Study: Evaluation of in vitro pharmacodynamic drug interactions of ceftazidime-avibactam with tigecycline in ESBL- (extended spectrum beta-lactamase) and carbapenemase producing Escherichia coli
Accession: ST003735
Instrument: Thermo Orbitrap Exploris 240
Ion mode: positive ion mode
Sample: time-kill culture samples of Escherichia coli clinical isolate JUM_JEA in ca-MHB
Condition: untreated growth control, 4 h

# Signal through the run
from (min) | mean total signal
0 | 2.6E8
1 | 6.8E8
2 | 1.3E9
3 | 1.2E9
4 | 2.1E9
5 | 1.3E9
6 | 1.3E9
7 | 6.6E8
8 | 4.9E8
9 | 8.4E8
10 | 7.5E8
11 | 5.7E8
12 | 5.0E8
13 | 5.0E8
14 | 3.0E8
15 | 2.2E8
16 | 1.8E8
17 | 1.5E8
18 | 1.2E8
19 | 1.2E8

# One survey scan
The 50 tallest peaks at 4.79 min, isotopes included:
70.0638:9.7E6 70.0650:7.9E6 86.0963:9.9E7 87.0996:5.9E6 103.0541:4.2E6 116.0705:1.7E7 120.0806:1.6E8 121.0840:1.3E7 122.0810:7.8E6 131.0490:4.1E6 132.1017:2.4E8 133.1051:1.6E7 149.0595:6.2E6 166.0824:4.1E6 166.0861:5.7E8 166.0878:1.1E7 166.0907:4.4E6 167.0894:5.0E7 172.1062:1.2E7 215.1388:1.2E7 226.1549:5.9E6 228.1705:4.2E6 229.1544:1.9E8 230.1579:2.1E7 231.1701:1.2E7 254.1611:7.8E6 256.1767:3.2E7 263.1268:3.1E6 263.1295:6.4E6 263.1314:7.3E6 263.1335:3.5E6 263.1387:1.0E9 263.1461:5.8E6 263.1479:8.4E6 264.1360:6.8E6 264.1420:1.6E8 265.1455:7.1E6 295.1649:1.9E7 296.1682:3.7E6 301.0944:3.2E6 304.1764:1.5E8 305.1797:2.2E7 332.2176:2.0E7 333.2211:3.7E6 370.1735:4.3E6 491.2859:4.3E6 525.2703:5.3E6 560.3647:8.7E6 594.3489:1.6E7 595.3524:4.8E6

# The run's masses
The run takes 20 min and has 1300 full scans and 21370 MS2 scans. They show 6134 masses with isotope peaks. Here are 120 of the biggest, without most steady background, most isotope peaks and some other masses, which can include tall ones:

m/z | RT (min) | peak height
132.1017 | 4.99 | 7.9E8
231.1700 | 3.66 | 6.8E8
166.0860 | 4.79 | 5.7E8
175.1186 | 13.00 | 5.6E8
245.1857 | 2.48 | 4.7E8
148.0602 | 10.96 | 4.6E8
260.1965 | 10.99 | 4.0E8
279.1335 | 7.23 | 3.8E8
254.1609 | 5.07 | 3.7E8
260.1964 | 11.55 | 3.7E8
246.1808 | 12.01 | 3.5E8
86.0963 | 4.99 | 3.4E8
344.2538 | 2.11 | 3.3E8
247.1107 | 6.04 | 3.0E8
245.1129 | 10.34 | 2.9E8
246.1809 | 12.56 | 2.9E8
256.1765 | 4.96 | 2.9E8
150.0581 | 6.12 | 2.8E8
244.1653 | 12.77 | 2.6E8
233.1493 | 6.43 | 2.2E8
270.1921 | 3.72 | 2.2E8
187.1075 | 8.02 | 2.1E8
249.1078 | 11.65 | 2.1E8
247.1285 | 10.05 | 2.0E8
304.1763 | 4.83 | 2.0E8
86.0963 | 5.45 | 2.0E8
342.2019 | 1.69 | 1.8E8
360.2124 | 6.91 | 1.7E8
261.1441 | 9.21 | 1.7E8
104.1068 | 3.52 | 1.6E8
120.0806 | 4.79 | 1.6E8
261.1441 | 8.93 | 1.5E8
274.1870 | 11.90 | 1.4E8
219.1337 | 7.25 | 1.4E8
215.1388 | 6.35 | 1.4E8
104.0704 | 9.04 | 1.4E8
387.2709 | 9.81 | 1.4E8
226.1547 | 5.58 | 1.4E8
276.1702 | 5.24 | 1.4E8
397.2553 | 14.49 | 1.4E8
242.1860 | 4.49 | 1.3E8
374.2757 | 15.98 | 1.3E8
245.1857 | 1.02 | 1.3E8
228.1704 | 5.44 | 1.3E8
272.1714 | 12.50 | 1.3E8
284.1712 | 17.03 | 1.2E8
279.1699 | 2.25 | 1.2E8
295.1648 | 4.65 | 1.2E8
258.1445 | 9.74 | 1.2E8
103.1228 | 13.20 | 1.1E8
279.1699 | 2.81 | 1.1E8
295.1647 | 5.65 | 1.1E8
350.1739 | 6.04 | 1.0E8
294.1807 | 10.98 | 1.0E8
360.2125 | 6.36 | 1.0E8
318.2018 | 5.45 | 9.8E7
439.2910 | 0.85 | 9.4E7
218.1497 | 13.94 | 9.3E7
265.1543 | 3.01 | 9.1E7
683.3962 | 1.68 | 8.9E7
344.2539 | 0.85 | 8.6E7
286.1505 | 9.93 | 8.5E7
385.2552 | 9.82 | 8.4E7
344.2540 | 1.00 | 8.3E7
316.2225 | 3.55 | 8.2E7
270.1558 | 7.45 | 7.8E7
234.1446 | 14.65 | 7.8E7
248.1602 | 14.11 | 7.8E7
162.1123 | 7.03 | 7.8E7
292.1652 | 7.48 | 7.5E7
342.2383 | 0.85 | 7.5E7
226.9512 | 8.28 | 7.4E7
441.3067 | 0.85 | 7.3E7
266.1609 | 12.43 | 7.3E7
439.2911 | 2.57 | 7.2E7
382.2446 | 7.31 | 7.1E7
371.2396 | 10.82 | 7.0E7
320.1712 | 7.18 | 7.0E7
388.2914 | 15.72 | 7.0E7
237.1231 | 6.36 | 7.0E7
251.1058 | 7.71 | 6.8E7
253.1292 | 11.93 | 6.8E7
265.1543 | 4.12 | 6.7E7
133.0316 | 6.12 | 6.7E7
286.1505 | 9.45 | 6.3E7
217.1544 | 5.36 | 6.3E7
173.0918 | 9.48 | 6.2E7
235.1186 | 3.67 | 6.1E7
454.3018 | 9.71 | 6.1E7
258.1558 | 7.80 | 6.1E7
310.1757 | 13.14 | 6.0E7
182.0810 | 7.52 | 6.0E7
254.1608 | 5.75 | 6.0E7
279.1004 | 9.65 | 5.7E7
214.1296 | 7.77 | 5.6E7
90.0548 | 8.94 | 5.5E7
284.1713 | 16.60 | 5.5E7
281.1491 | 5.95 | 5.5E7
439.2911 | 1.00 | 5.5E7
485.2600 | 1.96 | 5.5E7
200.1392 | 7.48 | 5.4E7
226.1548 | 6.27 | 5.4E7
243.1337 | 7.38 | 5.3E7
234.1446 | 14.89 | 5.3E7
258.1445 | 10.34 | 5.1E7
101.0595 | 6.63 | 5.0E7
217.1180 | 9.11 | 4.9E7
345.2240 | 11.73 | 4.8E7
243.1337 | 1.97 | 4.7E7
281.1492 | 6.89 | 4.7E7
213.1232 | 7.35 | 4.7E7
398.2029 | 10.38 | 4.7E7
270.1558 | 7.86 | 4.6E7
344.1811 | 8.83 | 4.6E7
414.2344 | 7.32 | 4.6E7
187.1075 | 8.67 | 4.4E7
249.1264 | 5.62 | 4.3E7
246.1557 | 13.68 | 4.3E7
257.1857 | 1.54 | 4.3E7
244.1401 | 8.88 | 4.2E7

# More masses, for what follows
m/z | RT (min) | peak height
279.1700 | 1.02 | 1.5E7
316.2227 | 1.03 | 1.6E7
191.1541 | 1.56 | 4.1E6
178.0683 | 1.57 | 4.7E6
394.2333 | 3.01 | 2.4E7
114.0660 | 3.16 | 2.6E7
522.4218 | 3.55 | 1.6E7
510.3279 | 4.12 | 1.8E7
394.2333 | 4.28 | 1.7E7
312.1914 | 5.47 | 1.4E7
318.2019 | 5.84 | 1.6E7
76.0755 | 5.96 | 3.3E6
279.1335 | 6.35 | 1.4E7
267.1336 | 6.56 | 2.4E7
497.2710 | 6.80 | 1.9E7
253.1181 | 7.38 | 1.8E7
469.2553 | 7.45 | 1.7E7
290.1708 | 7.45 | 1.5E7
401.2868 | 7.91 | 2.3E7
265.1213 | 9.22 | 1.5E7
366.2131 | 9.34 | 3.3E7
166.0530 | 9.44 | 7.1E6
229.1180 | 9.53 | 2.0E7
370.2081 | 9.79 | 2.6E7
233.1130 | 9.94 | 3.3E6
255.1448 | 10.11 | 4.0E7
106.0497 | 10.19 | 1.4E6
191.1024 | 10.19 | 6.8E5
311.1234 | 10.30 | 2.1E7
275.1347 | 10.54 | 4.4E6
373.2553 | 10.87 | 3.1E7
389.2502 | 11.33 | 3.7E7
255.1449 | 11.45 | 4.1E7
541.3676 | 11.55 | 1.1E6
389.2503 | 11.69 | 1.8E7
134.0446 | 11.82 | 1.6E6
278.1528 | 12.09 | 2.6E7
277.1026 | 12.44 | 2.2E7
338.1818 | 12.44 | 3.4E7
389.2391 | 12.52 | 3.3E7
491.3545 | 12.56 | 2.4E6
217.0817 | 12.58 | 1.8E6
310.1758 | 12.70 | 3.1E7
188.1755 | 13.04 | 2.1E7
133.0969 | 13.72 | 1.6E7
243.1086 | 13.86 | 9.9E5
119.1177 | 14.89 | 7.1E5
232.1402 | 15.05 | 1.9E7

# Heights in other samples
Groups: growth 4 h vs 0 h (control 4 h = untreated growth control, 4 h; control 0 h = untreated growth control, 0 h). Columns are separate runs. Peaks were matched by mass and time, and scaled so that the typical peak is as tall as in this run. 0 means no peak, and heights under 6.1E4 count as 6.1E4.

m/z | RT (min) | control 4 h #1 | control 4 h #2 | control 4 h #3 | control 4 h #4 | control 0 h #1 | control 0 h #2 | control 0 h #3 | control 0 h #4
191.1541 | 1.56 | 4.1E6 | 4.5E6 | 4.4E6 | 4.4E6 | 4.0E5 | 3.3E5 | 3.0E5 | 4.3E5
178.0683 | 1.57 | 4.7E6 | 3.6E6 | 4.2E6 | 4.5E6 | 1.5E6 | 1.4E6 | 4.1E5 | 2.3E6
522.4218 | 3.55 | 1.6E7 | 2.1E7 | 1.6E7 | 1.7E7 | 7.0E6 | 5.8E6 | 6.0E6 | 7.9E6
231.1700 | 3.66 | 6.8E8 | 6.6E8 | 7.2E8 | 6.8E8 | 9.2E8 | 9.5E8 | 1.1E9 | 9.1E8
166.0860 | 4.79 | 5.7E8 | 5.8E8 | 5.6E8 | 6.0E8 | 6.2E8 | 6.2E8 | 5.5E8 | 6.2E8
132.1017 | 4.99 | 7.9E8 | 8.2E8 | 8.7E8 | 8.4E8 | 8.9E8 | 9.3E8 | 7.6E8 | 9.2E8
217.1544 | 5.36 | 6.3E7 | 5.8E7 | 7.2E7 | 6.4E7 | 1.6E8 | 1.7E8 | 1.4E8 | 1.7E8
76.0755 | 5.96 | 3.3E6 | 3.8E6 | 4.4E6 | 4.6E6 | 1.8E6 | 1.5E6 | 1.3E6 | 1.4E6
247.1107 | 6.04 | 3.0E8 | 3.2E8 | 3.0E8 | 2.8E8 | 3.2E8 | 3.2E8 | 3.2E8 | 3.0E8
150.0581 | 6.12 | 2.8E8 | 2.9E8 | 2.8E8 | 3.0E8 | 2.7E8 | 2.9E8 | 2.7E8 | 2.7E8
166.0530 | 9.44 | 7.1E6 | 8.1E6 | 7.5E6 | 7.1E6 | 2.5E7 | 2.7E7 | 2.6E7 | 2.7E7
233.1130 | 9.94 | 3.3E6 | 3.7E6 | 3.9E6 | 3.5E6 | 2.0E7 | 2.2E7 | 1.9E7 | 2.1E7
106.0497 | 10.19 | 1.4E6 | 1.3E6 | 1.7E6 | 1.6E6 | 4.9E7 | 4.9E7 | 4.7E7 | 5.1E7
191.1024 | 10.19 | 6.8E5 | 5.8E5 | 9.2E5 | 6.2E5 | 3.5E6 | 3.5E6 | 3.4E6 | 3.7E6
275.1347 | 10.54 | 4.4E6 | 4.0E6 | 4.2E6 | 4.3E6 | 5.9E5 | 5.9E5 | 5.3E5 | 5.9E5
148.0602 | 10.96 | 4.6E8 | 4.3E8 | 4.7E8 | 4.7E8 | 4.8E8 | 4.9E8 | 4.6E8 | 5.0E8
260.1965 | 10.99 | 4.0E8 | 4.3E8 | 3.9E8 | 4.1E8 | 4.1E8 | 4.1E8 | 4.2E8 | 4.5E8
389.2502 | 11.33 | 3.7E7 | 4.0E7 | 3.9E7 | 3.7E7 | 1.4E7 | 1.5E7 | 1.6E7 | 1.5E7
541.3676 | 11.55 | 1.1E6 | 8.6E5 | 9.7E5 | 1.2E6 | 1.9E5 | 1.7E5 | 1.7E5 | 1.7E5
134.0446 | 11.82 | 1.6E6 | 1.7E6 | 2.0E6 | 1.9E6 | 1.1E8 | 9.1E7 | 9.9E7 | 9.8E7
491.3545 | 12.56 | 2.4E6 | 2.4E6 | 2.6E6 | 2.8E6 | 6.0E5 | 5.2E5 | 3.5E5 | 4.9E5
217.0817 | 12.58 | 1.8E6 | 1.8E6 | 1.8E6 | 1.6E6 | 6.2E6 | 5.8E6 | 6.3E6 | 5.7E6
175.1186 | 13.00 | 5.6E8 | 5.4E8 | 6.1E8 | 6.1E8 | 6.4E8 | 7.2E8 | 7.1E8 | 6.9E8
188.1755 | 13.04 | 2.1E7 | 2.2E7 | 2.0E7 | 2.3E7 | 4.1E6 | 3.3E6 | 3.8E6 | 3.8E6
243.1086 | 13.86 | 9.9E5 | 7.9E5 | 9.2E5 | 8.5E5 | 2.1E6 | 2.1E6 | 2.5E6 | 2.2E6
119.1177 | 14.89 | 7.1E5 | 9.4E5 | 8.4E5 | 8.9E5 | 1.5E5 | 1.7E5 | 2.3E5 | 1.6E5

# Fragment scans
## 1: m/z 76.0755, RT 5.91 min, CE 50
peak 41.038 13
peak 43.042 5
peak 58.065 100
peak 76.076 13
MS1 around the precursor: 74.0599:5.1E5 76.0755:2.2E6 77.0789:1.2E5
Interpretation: Likely 1-Amino-2-propanol, CC(O)CN (C3H9NO, [M+H]+). Likely class: Organonitrogen compounds.
Possible structures for C3H9NO [M+H]+ (probability):
- 1-Amino-2-propanol, CC(O)CN, p=0.71
- Alaninol, CC(N)CO, p=0.03
- not listed, p=0.26
Annotated peaks:
- 41.038 C3H5+ (loss of H2O + NH3)
- 58.065 C3H8N+ (loss of H2O)
- 76.076 C3H10NO+ (precursor)

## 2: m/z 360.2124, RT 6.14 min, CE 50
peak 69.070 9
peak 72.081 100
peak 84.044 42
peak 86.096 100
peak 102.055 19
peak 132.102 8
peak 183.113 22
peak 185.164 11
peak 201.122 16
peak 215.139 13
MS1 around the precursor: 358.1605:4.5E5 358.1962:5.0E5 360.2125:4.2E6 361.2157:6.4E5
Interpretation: Tentatively Glu-Val-Leu, CC(C)CC(NC(=O)C(NC(=O)C(N)CCC(=O)O)C(C)C)C(=O)O or a related isomer (C16H29N3O6, [M+H]+).
Annotated peaks:
- 69.070 C5H9+
- 72.081 C4H10N+
- 84.044 C4H6NO+
- 86.096 C5H12N+
- 102.055 C4H8NO2+
- 132.102 C6H14NO2+
- 183.113 C9H15N2O2+
- 185.164 C10H21N2O+
- 201.122 C9H17N2O3+
- 215.139 C10H19N2O3+

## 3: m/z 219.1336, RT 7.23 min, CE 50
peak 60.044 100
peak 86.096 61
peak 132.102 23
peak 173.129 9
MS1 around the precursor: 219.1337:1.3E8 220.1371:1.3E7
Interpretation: Putatively Serylleucine (C9H18N2O4, [M+H]+): CC(C)CC(NC(=O)C(N)CO)C(=O)O Stereochemistry is not determined.
Annotated peaks:
- 60.044 C2H6NO+
- 86.096 C5H12N+
- 132.102 C6H14NO2+ (loss of C3H5NO2)
- 173.129 C8H17N2O2+ (loss of CH2O2)

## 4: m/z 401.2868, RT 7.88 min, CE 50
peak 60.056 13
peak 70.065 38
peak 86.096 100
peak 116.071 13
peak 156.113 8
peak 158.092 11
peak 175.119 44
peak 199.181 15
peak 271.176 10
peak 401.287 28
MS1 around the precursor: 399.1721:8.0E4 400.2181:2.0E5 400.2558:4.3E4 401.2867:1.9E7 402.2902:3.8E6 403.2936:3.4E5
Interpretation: [M+H]+ of C18H36N6O4: isoleucylleucylarginine, CCC(C)C(N)C(=O)NC(CC(C)C)C(=O)NC(CCCN=C(N)N)C(=O)O, or an isomer much like it. Likely class: Polypeptides.
Annotated peaks:
- 70.065 C4H8N+
- 86.096 C5H12N+
- 116.071 C5H10NO2+
- 156.113 C7H14N3O+
- 158.092 C6H12N3O2+
- 175.119 C6H15N4O2+
- 199.181 C11H23N2O+
- 271.176 C12H23N4O3+
- 401.287 C18H37N6O4+ (precursor)

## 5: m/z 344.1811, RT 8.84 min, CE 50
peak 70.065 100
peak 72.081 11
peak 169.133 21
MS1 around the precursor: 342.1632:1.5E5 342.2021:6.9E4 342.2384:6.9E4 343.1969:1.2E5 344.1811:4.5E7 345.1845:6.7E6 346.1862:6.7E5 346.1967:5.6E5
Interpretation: [M+H]+ of C15H25N3O6; probably Pro-Val-Glu, CC(C)C(NC(=O)C1CCCN1)C(=O)NC(CCC(=O)O)C(=O)O or a near isomer.
Annotated peaks:
- 70.065 C4H8N+
- 72.081 C4H10N+
- 169.133 C9H17N2O+

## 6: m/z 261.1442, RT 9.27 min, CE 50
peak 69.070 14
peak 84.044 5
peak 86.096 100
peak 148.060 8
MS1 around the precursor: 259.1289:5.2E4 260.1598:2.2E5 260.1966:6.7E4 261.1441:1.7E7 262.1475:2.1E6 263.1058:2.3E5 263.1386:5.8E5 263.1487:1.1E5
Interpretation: [M+H]+ of C11H20N2O5. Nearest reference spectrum Leu-Glu, CC(C)CC(N)C(=O)NC(CCC(=O)O)C(=O)O; the fit is partial, so an isomer is as likely. Could also be Isoleucylglutamate (CCC(C)C(N)C(=O)NC(CCC(=O)O)C(=O)O).
Annotated peaks:
- 69.070 C5H9+
- 84.044 C4H6NO+
- 86.096 C5H12N+
- 148.060 C5H10NO4+

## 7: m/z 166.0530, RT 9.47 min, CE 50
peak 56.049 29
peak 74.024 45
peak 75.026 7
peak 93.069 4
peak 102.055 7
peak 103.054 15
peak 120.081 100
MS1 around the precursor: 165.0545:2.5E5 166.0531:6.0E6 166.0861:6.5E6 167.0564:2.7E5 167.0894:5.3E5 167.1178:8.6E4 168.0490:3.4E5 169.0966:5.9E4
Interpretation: Likely Methionine sulfoxide, C[S+]([O-])CCC(N)C(=O)O (C5H11NO3S, [M+H]+). Much of the strong signal is not assigned to this ion. The spectrum may be mixed.

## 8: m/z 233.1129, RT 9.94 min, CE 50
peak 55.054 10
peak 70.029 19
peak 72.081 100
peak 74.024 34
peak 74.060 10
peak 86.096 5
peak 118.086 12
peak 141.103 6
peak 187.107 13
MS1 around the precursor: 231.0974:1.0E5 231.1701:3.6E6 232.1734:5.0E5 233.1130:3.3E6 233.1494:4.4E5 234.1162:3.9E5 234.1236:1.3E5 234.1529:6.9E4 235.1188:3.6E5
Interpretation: [M+H]+ of C9H16N2O5. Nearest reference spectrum Aspartyl-Valine, CC(C)C(NC(=O)C(N)CC(=O)O)C(=O)O; the fit is partial, so an isomer is as likely.
Annotated peaks:
- 70.029 C3H4NO+
- 72.081 C4H10N+
- 74.024 C2H4NO2+
- 118.086 C5H12NO2+
- 141.103 C7H13N2O+ (loss of C2H4O4)
- 187.107 C8H15N2O3+ (loss of CH2O2)

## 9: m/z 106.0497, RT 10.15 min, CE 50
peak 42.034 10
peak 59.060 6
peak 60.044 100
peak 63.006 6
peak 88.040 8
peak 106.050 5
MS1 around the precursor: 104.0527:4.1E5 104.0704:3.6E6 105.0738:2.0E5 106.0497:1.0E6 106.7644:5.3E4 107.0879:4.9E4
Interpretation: Likely SERINE, NC(CO)C(=O)O (C3H7NO3, [M+H]+).
Possible structures for C3H7NO3 [M+H]+ (probability):
- SERINE, NC(CO)C(=O)O, p=0.71
- not listed, p=0.29
Annotated peaks:
- 42.034 C2H4N+ (loss of CH2O2 + H2O)
- 60.044 C2H6NO+ (loss of CH2O2)
- 88.040 C3H6NO2+ (loss of H2O)
- 106.050 C3H8NO3+ (precursor)

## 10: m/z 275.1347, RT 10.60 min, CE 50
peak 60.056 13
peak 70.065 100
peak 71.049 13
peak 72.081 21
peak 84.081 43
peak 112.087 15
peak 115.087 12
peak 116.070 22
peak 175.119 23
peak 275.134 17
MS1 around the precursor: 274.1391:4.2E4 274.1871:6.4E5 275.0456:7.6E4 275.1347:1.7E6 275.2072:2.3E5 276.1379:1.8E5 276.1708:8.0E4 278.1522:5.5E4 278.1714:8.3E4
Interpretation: Tentatively 5-carbamimidamido-2-(3-carboxypropanoylamino)pentanoic acid, NC(N)=NCCCC(NC(=O)CCC(=O)O)C(=O)O or a related isomer (C10H18N4O5, [M+H]+). Likely class: Carboxylic acids and derivatives.
Annotated peaks:
- 70.065 C4H8N+
- 71.049 C4H7O+
- 72.081 C4H10N+
- 84.081 C5H10N+
- 112.087 C5H10N3+
- 115.087 C5H11N2O+
- 116.070 C5H10NO2+
- 175.119 C6H15N4O2+
- 275.134 C10H19N4O5+ (precursor)

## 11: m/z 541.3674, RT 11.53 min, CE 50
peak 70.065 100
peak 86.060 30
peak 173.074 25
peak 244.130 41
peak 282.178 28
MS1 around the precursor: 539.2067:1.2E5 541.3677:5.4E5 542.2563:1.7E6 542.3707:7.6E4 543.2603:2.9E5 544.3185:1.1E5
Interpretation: Likely formula C12H25N3O3 ([2M+Na]+, ion C24H50N6NaO6+). Another ion of the same compound would help confirm this.
Annotated peaks:
- 70.065 C4H8N+
- 86.060 C4H8NO+
- 282.178 C12H25N3NaO3+

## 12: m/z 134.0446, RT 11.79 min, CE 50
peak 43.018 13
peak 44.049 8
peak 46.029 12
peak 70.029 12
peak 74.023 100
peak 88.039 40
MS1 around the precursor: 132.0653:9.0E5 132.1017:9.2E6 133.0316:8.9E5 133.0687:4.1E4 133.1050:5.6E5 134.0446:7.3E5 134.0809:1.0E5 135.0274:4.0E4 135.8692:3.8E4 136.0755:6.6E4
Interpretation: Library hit: Aspartic acid; C4H7NO4; [M+H]+; C(N)(CC(=O)O)C(=O)O.
Annotated peaks:
- 43.018 C2H3O+ (loss of C2H5NO3)
- 46.029 CH4NO+ (loss of C3H4O3)
- 70.029 C3H4NO+ (loss of CH2O2 + H2O)
- 74.023 C2H4NO2+ (loss of C2H4O2)
- 88.039 C3H6NO2+ (loss of CH2O2)

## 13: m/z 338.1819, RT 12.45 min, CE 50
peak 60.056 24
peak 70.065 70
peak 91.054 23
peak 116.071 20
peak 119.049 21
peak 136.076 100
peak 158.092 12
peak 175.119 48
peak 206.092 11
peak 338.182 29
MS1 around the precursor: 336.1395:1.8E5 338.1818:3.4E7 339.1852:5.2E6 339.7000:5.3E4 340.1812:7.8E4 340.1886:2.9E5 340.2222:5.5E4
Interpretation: [M+H]+ of C15H23N5O4; probably Kyotorphin, N=C(N)NCCCC(NC(=O)C(N)Cc1ccc(O)cc1)C(=O)O or a near isomer. Likely class: Carboxylic acids and derivatives.
Annotated peaks:
- 70.065 C4H8N+
- 91.054 C7H7+
- 116.071 C5H10NO2+
- 119.049 C8H7O+
- 136.076 C8H10NO+
- 158.092 C6H12N3O2+
- 175.119 C6H15N4O2+
- 206.092 C10H12N3O2+
- 338.182 C15H24N5O4+ (precursor)

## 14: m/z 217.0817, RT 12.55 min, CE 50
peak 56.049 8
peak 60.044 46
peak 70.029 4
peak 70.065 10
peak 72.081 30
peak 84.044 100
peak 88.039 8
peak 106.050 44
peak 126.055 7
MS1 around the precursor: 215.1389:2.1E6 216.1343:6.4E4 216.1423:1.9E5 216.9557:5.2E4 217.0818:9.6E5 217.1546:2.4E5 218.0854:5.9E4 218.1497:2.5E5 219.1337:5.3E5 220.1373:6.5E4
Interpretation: Tentatively O=C1CCC(C(=O)NC(CO)C(=O)O)N1 or a related isomer (C8H12N2O5, [M+H]+).
Possible structures (probability):
- O=C1CCC(C(=O)NC(CO)C(=O)O)N1 as [M+H]+, p=0.46
- H-glu-ser-oh, NC(CCC(=O)O)C(=O)NC(CO)C(=O)O as [M+H-H2O]+, p=0.09
- not listed, p=0.45
Annotated peaks:
- 56.049 C3H6N+
- 60.044 C2H6NO+
- 70.029 C3H4NO+
- 70.065 C4H8N+
- 72.081 C4H10N+
- 84.044 C4H6NO+
- 88.039 C3H6NO2+
- 106.050 C3H8NO3+
- 126.055 C6H8NO2+ (loss of C2H5NO3)

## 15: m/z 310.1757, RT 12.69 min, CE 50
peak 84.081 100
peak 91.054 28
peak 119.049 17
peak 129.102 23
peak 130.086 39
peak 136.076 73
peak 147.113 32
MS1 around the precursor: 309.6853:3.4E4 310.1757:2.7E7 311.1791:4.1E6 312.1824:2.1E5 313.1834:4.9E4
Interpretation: [M+H]+ of C15H23N3O4; probably tyrosyllysine, NCCCCC(NC(=O)C(N)Cc1ccc(O)cc1)C(=O)O or a near isomer.
Annotated peaks:
- 84.081 C5H10N+
- 91.054 C7H7+
- 119.049 C8H7O+
- 129.102 C6H13N2O+
- 130.086 C6H12NO2+
- 136.076 C8H10NO+
- 147.113 C6H15N2O2+

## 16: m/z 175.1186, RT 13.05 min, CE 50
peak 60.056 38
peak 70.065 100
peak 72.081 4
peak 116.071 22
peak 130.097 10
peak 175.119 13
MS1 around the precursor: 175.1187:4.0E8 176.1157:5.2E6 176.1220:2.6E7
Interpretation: [M+H]+, C6H14N4O2, N=C(N)NCCCC(N)C(=O)O, Arginine [level 2].
Annotated peaks:
- 70.065 C4H8N+
- 72.081 C4H10N+
- 116.071 C5H10NO2+ (piece *CCCC(N)C(=O)O)
- 130.097 C5H12N3O+ (loss of CH3NO)
- 175.119 C6H15N4O2+ (precursor)

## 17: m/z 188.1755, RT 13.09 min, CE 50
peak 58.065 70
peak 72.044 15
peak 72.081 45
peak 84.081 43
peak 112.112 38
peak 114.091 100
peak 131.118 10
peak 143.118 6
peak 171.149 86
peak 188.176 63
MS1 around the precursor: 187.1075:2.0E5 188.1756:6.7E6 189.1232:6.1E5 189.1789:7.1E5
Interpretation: C9H21N3O, seen as [M+H]+. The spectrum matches N8-Acetylspermidine, CC(O)=NCCCCNCCCN (MSI level 2).
Annotated peaks:
- 58.065 C3H8N+
- 72.044 C3H6NO+
- 72.081 C4H10N+
- 84.081 C5H10N+
- 112.112 C7H14N+ (loss of C2H8N2O)
- 114.091 C6H12NO+ (piece *CCCCN=C(C)O)
- 131.118 C6H15N2O+ (piece *NCCCCN=C(C)O)
- 143.118 C7H15N2O+ (loss of C2H7N)
- 171.149 C9H19N2O+ (loss of NH3)
- 188.176 C9H22N3O+ (precursor)

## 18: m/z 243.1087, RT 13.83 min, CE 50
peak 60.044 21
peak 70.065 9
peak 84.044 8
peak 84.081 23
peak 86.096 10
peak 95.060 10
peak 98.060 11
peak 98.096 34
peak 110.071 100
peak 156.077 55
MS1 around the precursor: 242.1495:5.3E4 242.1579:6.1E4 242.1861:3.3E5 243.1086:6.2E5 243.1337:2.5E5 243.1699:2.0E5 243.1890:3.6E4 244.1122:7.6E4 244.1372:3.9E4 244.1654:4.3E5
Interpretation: C9H14N4O4, [M+H]+: Ser-His or an isomer (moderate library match). NC(CO)C(=O)NC(Cc1cnc[nH]1)C(=O)O.
Annotated peaks:
- 60.044 C2H6NO+
- 95.060 C5H7N2+
- 110.071 C5H8N3+
- 156.077 C6H10N3O2+ (loss of C3H5NO2)

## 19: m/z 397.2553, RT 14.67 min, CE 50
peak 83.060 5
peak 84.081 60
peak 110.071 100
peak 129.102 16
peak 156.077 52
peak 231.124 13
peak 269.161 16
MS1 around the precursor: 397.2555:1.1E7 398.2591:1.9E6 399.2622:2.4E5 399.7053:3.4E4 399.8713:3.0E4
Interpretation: Tentatively CC(C)CC(NC(=O)C(Cc1cnc[nH]1)NC(=O)C(N)CCCCN)C(=O)O or a related isomer (C18H32N6O4, [M+H]+).
Annotated peaks:
- 83.060 C4H7N2+
- 84.081 C5H10N+
- 110.071 C5H8N3+
- 129.102 C6H13N2O+
- 156.077 C6H10N3O2+
- 269.161 C12H21N4O3+

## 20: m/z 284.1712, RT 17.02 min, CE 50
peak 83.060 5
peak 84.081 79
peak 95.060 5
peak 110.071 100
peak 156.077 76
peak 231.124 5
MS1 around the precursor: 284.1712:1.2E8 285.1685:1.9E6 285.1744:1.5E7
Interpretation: [M+H]+ of C12H21N5O3; probably lysylhistidine, NCCCCC(N)C(=O)NC(Cc1cnc[nH]1)C(=O)O or a near isomer.
Annotated peaks:
- 83.060 C4H7N2+
- 84.081 C5H10N+
- 95.060 C5H7N2+
- 110.071 C5H8N3+
- 156.077 C6H10N3O2+
- 231.124 C12H15N4O+ (loss of 2 H2O + NH3)

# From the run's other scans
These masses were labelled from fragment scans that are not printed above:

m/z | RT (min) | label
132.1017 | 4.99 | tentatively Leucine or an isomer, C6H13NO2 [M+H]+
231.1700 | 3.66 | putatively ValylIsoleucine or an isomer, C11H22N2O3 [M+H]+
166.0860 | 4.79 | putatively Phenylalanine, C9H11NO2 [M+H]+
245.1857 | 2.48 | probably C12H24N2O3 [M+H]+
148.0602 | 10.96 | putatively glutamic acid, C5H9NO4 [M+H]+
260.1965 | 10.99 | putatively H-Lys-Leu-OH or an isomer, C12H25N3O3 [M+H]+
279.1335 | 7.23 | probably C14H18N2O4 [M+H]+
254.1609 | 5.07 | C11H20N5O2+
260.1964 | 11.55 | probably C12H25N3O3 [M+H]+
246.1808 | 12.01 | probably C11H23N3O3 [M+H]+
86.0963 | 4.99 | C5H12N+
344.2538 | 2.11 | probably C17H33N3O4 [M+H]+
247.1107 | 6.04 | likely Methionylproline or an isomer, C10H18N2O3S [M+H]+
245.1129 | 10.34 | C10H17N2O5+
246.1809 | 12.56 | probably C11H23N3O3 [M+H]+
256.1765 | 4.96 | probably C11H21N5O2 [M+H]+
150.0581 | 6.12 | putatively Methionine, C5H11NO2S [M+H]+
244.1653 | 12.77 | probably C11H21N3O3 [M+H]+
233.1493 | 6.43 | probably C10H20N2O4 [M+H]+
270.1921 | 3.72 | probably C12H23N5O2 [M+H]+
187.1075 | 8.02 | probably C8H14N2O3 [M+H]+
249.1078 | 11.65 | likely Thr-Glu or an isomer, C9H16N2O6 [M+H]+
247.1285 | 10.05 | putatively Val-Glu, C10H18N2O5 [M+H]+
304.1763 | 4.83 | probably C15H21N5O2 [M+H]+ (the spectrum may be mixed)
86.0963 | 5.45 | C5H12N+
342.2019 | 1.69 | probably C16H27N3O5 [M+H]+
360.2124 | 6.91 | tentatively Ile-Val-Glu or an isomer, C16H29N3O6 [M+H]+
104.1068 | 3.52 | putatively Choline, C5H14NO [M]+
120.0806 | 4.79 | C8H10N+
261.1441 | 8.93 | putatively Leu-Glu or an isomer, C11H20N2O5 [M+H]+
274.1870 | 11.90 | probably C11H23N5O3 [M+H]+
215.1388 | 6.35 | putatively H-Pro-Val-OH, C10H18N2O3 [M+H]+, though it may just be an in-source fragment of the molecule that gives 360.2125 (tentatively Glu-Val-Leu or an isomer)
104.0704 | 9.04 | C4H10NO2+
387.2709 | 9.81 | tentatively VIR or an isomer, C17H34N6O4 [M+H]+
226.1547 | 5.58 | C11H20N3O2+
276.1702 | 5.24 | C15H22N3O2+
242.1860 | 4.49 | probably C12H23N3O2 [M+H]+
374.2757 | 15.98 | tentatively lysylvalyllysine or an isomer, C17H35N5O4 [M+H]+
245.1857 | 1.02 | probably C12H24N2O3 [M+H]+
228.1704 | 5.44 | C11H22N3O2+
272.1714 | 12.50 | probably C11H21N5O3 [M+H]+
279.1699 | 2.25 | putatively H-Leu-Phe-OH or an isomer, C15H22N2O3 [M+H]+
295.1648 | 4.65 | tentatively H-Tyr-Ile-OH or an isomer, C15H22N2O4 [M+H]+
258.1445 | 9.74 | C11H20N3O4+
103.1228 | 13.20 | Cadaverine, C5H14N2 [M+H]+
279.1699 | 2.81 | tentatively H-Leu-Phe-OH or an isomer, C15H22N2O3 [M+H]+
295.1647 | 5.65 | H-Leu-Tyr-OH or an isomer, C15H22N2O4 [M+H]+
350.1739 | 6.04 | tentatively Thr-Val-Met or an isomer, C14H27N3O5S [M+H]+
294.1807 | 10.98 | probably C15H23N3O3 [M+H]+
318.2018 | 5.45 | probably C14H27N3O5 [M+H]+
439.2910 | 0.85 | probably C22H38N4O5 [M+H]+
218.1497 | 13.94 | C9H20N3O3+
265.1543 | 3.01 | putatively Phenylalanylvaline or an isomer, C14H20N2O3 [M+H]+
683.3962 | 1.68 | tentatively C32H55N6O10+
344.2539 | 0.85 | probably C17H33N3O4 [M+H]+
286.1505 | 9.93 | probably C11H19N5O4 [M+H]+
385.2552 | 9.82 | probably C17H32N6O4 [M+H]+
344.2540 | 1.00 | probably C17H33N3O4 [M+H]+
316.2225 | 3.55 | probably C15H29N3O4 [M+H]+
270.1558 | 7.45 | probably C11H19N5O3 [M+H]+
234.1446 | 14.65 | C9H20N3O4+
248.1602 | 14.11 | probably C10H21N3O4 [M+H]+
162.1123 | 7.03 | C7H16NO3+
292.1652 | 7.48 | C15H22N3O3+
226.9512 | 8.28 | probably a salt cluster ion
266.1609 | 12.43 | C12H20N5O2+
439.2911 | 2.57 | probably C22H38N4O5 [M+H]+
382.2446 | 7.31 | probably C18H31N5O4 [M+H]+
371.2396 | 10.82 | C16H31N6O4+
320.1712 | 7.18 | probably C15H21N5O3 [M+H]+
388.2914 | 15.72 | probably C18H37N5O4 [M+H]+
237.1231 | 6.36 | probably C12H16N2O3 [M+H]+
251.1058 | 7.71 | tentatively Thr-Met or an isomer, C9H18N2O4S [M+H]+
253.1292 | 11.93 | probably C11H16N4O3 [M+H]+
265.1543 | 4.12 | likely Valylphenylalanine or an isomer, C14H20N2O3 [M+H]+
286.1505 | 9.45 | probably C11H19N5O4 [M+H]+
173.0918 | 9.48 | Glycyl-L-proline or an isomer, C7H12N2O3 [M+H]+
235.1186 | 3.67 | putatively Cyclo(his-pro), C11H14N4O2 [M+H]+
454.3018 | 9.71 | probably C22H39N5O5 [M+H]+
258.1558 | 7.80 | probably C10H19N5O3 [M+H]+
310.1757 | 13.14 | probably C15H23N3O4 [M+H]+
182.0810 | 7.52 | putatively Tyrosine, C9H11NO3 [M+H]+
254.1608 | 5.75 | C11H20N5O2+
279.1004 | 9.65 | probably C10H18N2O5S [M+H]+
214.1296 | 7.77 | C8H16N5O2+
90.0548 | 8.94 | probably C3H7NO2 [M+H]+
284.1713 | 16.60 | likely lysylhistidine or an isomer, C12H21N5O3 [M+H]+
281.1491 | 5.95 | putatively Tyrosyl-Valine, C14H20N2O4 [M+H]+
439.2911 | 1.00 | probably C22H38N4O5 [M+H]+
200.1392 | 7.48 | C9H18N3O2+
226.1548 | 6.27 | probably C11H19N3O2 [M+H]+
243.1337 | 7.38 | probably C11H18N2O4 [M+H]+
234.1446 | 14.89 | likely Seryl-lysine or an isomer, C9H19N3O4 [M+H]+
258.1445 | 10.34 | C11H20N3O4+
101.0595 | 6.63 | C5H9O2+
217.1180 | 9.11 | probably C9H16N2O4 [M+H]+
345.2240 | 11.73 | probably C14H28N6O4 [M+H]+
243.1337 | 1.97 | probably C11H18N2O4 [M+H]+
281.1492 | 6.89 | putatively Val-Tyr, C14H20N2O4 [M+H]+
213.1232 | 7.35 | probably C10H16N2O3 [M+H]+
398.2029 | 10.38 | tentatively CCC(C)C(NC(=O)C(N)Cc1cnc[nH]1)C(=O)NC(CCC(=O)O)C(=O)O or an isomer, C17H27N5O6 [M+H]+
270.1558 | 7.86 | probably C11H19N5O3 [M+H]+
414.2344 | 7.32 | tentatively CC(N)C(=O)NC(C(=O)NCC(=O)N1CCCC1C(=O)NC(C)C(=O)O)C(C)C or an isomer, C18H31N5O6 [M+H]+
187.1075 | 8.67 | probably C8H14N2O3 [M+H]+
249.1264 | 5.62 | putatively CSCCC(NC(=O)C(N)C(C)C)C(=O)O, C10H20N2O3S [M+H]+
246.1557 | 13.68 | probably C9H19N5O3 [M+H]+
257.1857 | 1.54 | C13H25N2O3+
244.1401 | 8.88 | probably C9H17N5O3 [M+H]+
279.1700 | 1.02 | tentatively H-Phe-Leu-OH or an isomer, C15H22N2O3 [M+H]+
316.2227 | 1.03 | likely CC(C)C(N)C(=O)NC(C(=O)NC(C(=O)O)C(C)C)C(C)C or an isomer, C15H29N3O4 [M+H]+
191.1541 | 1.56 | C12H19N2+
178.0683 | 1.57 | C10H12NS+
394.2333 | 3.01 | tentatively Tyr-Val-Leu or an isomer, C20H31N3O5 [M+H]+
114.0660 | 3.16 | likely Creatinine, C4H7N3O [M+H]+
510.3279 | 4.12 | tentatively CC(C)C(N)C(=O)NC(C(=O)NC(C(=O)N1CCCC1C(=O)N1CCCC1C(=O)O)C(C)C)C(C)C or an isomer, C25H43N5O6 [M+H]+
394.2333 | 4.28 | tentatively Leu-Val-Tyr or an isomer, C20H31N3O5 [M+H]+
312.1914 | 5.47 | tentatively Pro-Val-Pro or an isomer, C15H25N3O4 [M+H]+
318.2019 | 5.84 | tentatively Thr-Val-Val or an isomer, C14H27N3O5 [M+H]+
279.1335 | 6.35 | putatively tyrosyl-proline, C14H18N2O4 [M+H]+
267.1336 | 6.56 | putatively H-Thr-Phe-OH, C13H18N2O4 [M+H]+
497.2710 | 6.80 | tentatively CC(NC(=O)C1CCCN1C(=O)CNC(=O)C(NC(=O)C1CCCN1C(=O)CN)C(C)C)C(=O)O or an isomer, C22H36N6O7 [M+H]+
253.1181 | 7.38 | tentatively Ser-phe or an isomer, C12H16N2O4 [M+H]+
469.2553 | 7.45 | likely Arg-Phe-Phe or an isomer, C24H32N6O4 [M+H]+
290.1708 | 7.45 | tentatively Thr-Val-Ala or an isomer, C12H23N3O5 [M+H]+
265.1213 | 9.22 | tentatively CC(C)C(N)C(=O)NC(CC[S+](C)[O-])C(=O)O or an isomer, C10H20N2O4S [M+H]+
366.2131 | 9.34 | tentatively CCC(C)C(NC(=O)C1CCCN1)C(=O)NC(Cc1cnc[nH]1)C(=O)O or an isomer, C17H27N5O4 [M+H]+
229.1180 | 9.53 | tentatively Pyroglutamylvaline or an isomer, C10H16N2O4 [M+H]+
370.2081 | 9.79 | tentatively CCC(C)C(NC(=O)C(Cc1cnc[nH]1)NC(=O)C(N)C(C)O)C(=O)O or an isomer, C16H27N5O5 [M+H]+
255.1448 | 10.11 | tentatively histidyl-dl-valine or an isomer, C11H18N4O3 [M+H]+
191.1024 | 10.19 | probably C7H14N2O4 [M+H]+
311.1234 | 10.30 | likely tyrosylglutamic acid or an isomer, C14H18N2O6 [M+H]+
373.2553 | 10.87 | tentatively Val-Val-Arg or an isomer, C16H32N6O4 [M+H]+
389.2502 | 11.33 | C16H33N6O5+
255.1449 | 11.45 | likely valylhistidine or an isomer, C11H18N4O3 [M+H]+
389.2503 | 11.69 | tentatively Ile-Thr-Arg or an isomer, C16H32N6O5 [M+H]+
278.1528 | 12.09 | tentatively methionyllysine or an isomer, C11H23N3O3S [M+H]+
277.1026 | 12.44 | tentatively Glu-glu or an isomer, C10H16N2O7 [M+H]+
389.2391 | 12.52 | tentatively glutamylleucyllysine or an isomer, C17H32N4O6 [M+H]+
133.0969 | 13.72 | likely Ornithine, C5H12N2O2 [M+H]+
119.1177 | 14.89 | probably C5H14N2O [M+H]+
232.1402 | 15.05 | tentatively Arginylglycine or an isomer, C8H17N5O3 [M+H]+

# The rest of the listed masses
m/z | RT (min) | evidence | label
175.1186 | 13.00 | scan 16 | putatively Arginine, C6H14N4O2 [M+H]+
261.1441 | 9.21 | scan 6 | tentatively Leu-Glu or an isomer, C11H20N2O5 [M+H]+
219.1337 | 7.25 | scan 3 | putatively Serylleucine or an isomer, C9H18N2O4 [M+H]+
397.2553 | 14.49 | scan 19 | tentatively CC(C)CC(NC(=O)C(Cc1cnc[nH]1)NC(=O)C(N)CCCCN)C(=O)O or an isomer, C18H32N6O4 [M+H]+
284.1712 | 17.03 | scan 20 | likely lysylhistidine or an isomer, C12H21N5O3 [M+H]+
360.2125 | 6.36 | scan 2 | tentatively Glu-Val-Leu or an isomer, C16H29N3O6 [M+H]+
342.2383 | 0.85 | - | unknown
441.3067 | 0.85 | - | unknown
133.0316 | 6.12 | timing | probably [M+H-NH3]+ of the molecule that gives 150.0581 (putatively Methionine)
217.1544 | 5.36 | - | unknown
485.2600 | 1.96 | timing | probably [2M+H]+ of the molecule that gives 243.1337 (C11H18N2O4)
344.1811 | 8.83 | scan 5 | likely Pro-Val-Glu or an isomer, C15H25N3O6 [M+H]+
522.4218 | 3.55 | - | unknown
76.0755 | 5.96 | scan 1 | likely 1-Amino-2-propanol, C3H9NO [M+H]+
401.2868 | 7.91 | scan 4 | isoleucylleucylarginine or an isomer, C18H36N6O4 [M+H]+
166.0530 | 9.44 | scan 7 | likely Methionine sulfoxide, C5H11NO3S [M+H]+ (the spectrum may be mixed)
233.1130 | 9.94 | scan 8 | tentatively Aspartyl-Valine or an isomer, C9H16N2O5 [M+H]+
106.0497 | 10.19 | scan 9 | likely SERINE, C3H7NO3 [M+H]+
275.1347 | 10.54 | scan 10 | tentatively 5-carbamimidamido-2-(3-carboxypropanoylamino)pentanoic acid or an isomer, C10H18N4O5 [M+H]+
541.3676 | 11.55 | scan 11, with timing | probably [2M+Na]+ of the molecule that gives 260.1964 (C12H25N3O3)
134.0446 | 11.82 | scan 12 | putatively Aspartic acid, C4H7NO4 [M+H]+
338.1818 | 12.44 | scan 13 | likely Kyotorphin or an isomer, C15H23N5O4 [M+H]+
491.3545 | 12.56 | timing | probably [2M+H]+ of the molecule that gives 246.1809 (C11H23N3O3)
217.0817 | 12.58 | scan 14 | tentatively O=C1CCC(C(=O)NC(CO)C(=O)O)N1 or an isomer, C8H12N2O5 [M+H]+
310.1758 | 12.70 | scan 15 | likely tyrosyllysine or an isomer, C15H23N3O4 [M+H]+
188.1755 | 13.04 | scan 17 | putatively N8-Acetylspermidine, C9H21N3O [M+H]+
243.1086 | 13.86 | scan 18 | tentatively Ser-His or an isomer, C9H14N4O4 [M+H]+

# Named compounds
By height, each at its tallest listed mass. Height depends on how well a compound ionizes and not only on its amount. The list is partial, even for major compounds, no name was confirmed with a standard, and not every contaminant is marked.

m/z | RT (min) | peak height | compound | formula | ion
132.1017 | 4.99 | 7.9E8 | tentatively Leucine or an isomer | C6H13NO2 | [M+H]+
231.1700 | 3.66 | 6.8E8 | putatively ValylIsoleucine or an isomer | C11H22N2O3 | [M+H]+
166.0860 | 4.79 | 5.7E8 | putatively Phenylalanine | C9H11NO2 | [M+H]+
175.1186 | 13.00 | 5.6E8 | putatively Arginine | C6H14N4O2 | [M+H]+
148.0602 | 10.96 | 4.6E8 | putatively glutamic acid | C5H9NO4 | [M+H]+
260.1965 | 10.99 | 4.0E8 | putatively H-Lys-Leu-OH or an isomer | C12H25N3O3 | [M+H]+
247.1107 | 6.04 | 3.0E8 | likely Methionylproline or an isomer | C10H18N2O3S | [M+H]+
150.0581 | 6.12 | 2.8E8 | putatively Methionine | C5H11NO2S | [M+H]+
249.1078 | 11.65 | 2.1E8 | likely Thr-Glu or an isomer | C9H16N2O6 | [M+H]+
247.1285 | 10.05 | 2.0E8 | putatively Val-Glu | C10H18N2O5 | [M+H]+
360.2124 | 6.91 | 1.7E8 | tentatively Ile-Val-Glu or an isomer | C16H29N3O6 | [M+H]+
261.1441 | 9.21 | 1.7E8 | tentatively Leu-Glu or an isomer | C11H20N2O5 | [M+H]+
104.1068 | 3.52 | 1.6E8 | putatively Choline | C5H14NO | [M]+
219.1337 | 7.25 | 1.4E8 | putatively Serylleucine or an isomer | C9H18N2O4 | [M+H]+
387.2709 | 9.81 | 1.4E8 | tentatively VIR or an isomer | C17H34N6O4 | [M+H]+
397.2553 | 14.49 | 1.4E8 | tentatively CC(C)CC(NC(=O)C(Cc1cnc[nH]1)NC(=O)C(N)CCCCN)C(=O)O or an isomer | C18H32N6O4 | [M+H]+
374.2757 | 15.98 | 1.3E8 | tentatively lysylvalyllysine or an isomer | C17H35N5O4 | [M+H]+
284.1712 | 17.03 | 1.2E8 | likely lysylhistidine or an isomer | C12H21N5O3 | [M+H]+
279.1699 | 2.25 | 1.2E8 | putatively H-Leu-Phe-OH or an isomer | C15H22N2O3 | [M+H]+
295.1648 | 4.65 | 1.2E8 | tentatively H-Tyr-Ile-OH or an isomer | C15H22N2O4 | [M+H]+
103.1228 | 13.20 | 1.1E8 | Cadaverine | C5H14N2 | [M+H]+
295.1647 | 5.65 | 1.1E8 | H-Leu-Tyr-OH or an isomer | C15H22N2O4 | [M+H]+
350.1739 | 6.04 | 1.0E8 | tentatively Thr-Val-Met or an isomer | C14H27N3O5S | [M+H]+
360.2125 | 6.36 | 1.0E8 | tentatively Glu-Val-Leu or an isomer | C16H29N3O6 | [M+H]+
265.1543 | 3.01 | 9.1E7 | putatively Phenylalanylvaline or an isomer | C14H20N2O3 | [M+H]+
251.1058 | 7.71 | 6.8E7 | tentatively Thr-Met or an isomer | C9H18N2O4S | [M+H]+
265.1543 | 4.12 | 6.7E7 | likely Valylphenylalanine or an isomer | C14H20N2O3 | [M+H]+
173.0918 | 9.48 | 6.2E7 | Glycyl-L-proline or an isomer | C7H12N2O3 | [M+H]+
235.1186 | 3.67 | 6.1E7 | putatively Cyclo(his-pro) | C11H14N4O2 | [M+H]+
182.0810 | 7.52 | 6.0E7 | putatively Tyrosine | C9H11NO3 | [M+H]+
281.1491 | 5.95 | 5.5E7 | putatively Tyrosyl-Valine | C14H20N2O4 | [M+H]+
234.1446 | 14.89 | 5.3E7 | likely Seryl-lysine or an isomer | C9H19N3O4 | [M+H]+
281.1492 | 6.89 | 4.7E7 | putatively Val-Tyr | C14H20N2O4 | [M+H]+
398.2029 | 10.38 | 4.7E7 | tentatively CCC(C)C(NC(=O)C(N)Cc1cnc[nH]1)C(=O)NC(CCC(=O)O)C(=O)O or an isomer | C17H27N5O6 | [M+H]+
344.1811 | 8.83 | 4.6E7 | likely Pro-Val-Glu or an isomer | C15H25N3O6 | [M+H]+
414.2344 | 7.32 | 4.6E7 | tentatively CC(N)C(=O)NC(C(=O)NCC(=O)N1CCCC1C(=O)NC(C)C(=O)O)C(C)C or an isomer | C18H31N5O6 | [M+H]+
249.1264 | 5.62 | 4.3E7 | putatively CSCCC(NC(=O)C(N)C(C)C)C(=O)O | C10H20N2O3S | [M+H]+
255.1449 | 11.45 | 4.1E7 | likely valylhistidine or an isomer | C11H18N4O3 | [M+H]+
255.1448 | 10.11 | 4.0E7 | tentatively histidyl-dl-valine or an isomer | C11H18N4O3 | [M+H]+
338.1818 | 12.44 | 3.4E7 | likely Kyotorphin or an isomer | C15H23N5O4 | [M+H]+
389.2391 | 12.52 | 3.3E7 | tentatively glutamylleucyllysine or an isomer | C17H32N4O6 | [M+H]+
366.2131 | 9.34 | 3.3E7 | tentatively CCC(C)C(NC(=O)C1CCCN1)C(=O)NC(Cc1cnc[nH]1)C(=O)O or an isomer | C17H27N5O4 | [M+H]+
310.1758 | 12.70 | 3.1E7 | likely tyrosyllysine or an isomer | C15H23N3O4 | [M+H]+
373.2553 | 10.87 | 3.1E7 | tentatively Val-Val-Arg or an isomer | C16H32N6O4 | [M+H]+
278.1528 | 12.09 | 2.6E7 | tentatively methionyllysine or an isomer | C11H23N3O3S | [M+H]+
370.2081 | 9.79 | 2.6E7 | tentatively CCC(C)C(NC(=O)C(Cc1cnc[nH]1)NC(=O)C(N)C(C)O)C(=O)O or an isomer | C16H27N5O5 | [M+H]+
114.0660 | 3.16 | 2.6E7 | likely Creatinine | C4H7N3O | [M+H]+
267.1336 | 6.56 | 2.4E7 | putatively H-Thr-Phe-OH | C13H18N2O4 | [M+H]+
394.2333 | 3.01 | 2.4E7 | tentatively Tyr-Val-Leu or an isomer | C20H31N3O5 | [M+H]+
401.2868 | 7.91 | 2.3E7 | isoleucylleucylarginine or an isomer | C18H36N6O4 | [M+H]+
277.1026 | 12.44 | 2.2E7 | tentatively Glu-glu or an isomer | C10H16N2O7 | [M+H]+
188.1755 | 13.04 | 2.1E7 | putatively N8-Acetylspermidine | C9H21N3O | [M+H]+
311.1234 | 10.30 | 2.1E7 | likely tyrosylglutamic acid or an isomer | C14H18N2O6 | [M+H]+
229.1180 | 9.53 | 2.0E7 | tentatively Pyroglutamylvaline or an isomer | C10H16N2O4 | [M+H]+
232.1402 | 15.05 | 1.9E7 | tentatively Arginylglycine or an isomer | C8H17N5O3 | [M+H]+
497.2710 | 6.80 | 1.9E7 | tentatively CC(NC(=O)C1CCCN1C(=O)CNC(=O)C(NC(=O)C1CCCN1C(=O)CN)C(C)C)C(=O)O or an isomer | C22H36N6O7 | [M+H]+
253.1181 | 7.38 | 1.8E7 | tentatively Ser-phe or an isomer | C12H16N2O4 | [M+H]+
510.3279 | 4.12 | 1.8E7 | tentatively CC(C)C(N)C(=O)NC(C(=O)NC(C(=O)N1CCCC1C(=O)N1CCCC1C(=O)O)C(C)C)C(C)C or an isomer | C25H43N5O6 | [M+H]+
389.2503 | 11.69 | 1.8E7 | tentatively Ile-Thr-Arg or an isomer | C16H32N6O5 | [M+H]+
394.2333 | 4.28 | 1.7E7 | tentatively Leu-Val-Tyr or an isomer | C20H31N3O5 | [M+H]+
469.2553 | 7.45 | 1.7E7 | likely Arg-Phe-Phe or an isomer | C24H32N6O4 | [M+H]+
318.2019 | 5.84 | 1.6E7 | tentatively Thr-Val-Val or an isomer | C14H27N3O5 | [M+H]+
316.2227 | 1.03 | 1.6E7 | likely CC(C)C(N)C(=O)NC(C(=O)NC(C(=O)O)C(C)C)C(C)C or an isomer | C15H29N3O4 | [M+H]+
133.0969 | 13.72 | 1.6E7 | likely Ornithine | C5H12N2O2 | [M+H]+
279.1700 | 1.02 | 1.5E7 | tentatively H-Phe-Leu-OH or an isomer | C15H22N2O3 | [M+H]+
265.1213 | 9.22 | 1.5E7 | tentatively CC(C)C(N)C(=O)NC(CC[S+](C)[O-])C(=O)O or an isomer | C10H20N2O4S | [M+H]+
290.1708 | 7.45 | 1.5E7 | tentatively Thr-Val-Ala or an isomer | C12H23N3O5 | [M+H]+
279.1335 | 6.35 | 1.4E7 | putatively tyrosyl-proline | C14H18N2O4 | [M+H]+
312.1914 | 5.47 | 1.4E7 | tentatively Pro-Val-Pro or an isomer | C15H25N3O4 | [M+H]+

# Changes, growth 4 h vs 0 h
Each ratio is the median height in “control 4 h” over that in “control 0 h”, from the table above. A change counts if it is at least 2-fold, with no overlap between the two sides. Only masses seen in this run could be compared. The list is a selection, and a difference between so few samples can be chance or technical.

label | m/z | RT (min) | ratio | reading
C12H19N2+ | 191.1541 | 1.56 | 12 | more in control 4 h
tentatively 5-carbamimidamido-2-(3-carboxypropanoylamino)pentanoic acid or an isomer, C10H18N4O5 [M+H]+ | 275.1347 | 10.54 | 7.2 | more in control 4 h
probably [2M+Na]+ of the molecule that gives 260.1964 (C12H25N3O3) | 541.3676 | 11.55 | 6.1 | more in control 4 h
putatively N8-Acetylspermidine, C9H21N3O [M+H]+ | 188.1755 | 13.04 | 5.7 | more in control 4 h
probably C5H14N2O [M+H]+ | 119.1177 | 14.89 | 5.2 | more in control 4 h
probably [2M+H]+ of the molecule that gives 246.1809 (C11H23N3O3) | 491.3545 | 12.56 | 5 | more in control 4 h
C10H12NS+ | 178.0683 | 1.57 | 3 | more in control 4 h
likely 1-Amino-2-propanol, C3H9NO [M+H]+ | 76.0755 | 5.96 | 2.8 | more in control 4 h
unknown | 522.4218 | 3.55 | 2.5 | more in control 4 h
C16H33N6O5+ | 389.2502 | 11.33 | 2.5 | more in control 4 h
putatively Methionine, C5H11NO2S [M+H]+ | 150.0581 | 6.12 | 1.1 | not clearly different
putatively H-Lys-Leu-OH or an isomer, C12H25N3O3 [M+H]+ | 260.1965 | 10.99 | 0.98 | not clearly different
putatively glutamic acid, C5H9NO4 [M+H]+ | 148.0602 | 10.96 | 0.96 | not clearly different
likely Methionylproline or an isomer, C10H18N2O3S [M+H]+ | 247.1107 | 6.04 | 0.94 | not clearly different
putatively Phenylalanine, C9H11NO2 [M+H]+ | 166.0860 | 4.79 | 0.93 | not clearly different
tentatively Leucine or an isomer, C6H13NO2 [M+H]+ | 132.1017 | 4.99 | 0.92 | not clearly different
putatively Arginine, C6H14N4O2 [M+H]+ | 175.1186 | 13.00 | 0.84 | not clearly different
putatively ValylIsoleucine or an isomer, C11H22N2O3 [M+H]+ | 231.1700 | 3.66 | 0.73 | not clearly different
tentatively Ser-His or an isomer, C9H14N4O4 [M+H]+ | 243.1086 | 13.86 | 0.41 | less in control 4 h
unknown | 217.1544 | 5.36 | 0.38 | less in control 4 h
tentatively O=C1CCC(C(=O)NC(CO)C(=O)O)N1 or an isomer, C8H12N2O5 [M+H]+ | 217.0817 | 12.58 | 0.3 | less in control 4 h
likely Methionine sulfoxide, C5H11NO3S [M+H]+ (the spectrum may be mixed) | 166.0530 | 9.44 | 0.28 | less in control 4 h
probably C7H14N2O4 [M+H]+ | 191.1024 | 10.19 | 0.19 | less in control 4 h
tentatively Aspartyl-Valine or an isomer, C9H16N2O5 [M+H]+ | 233.1130 | 9.94 | 0.18 | less in control 4 h
likely SERINE, C3H7NO3 [M+H]+ | 106.0497 | 10.19 | 0.031 | less in control 4 h
putatively Aspartic acid, C4H7NO4 [M+H]+ | 134.0446 | 11.82 | 0.018 | less in control 4 h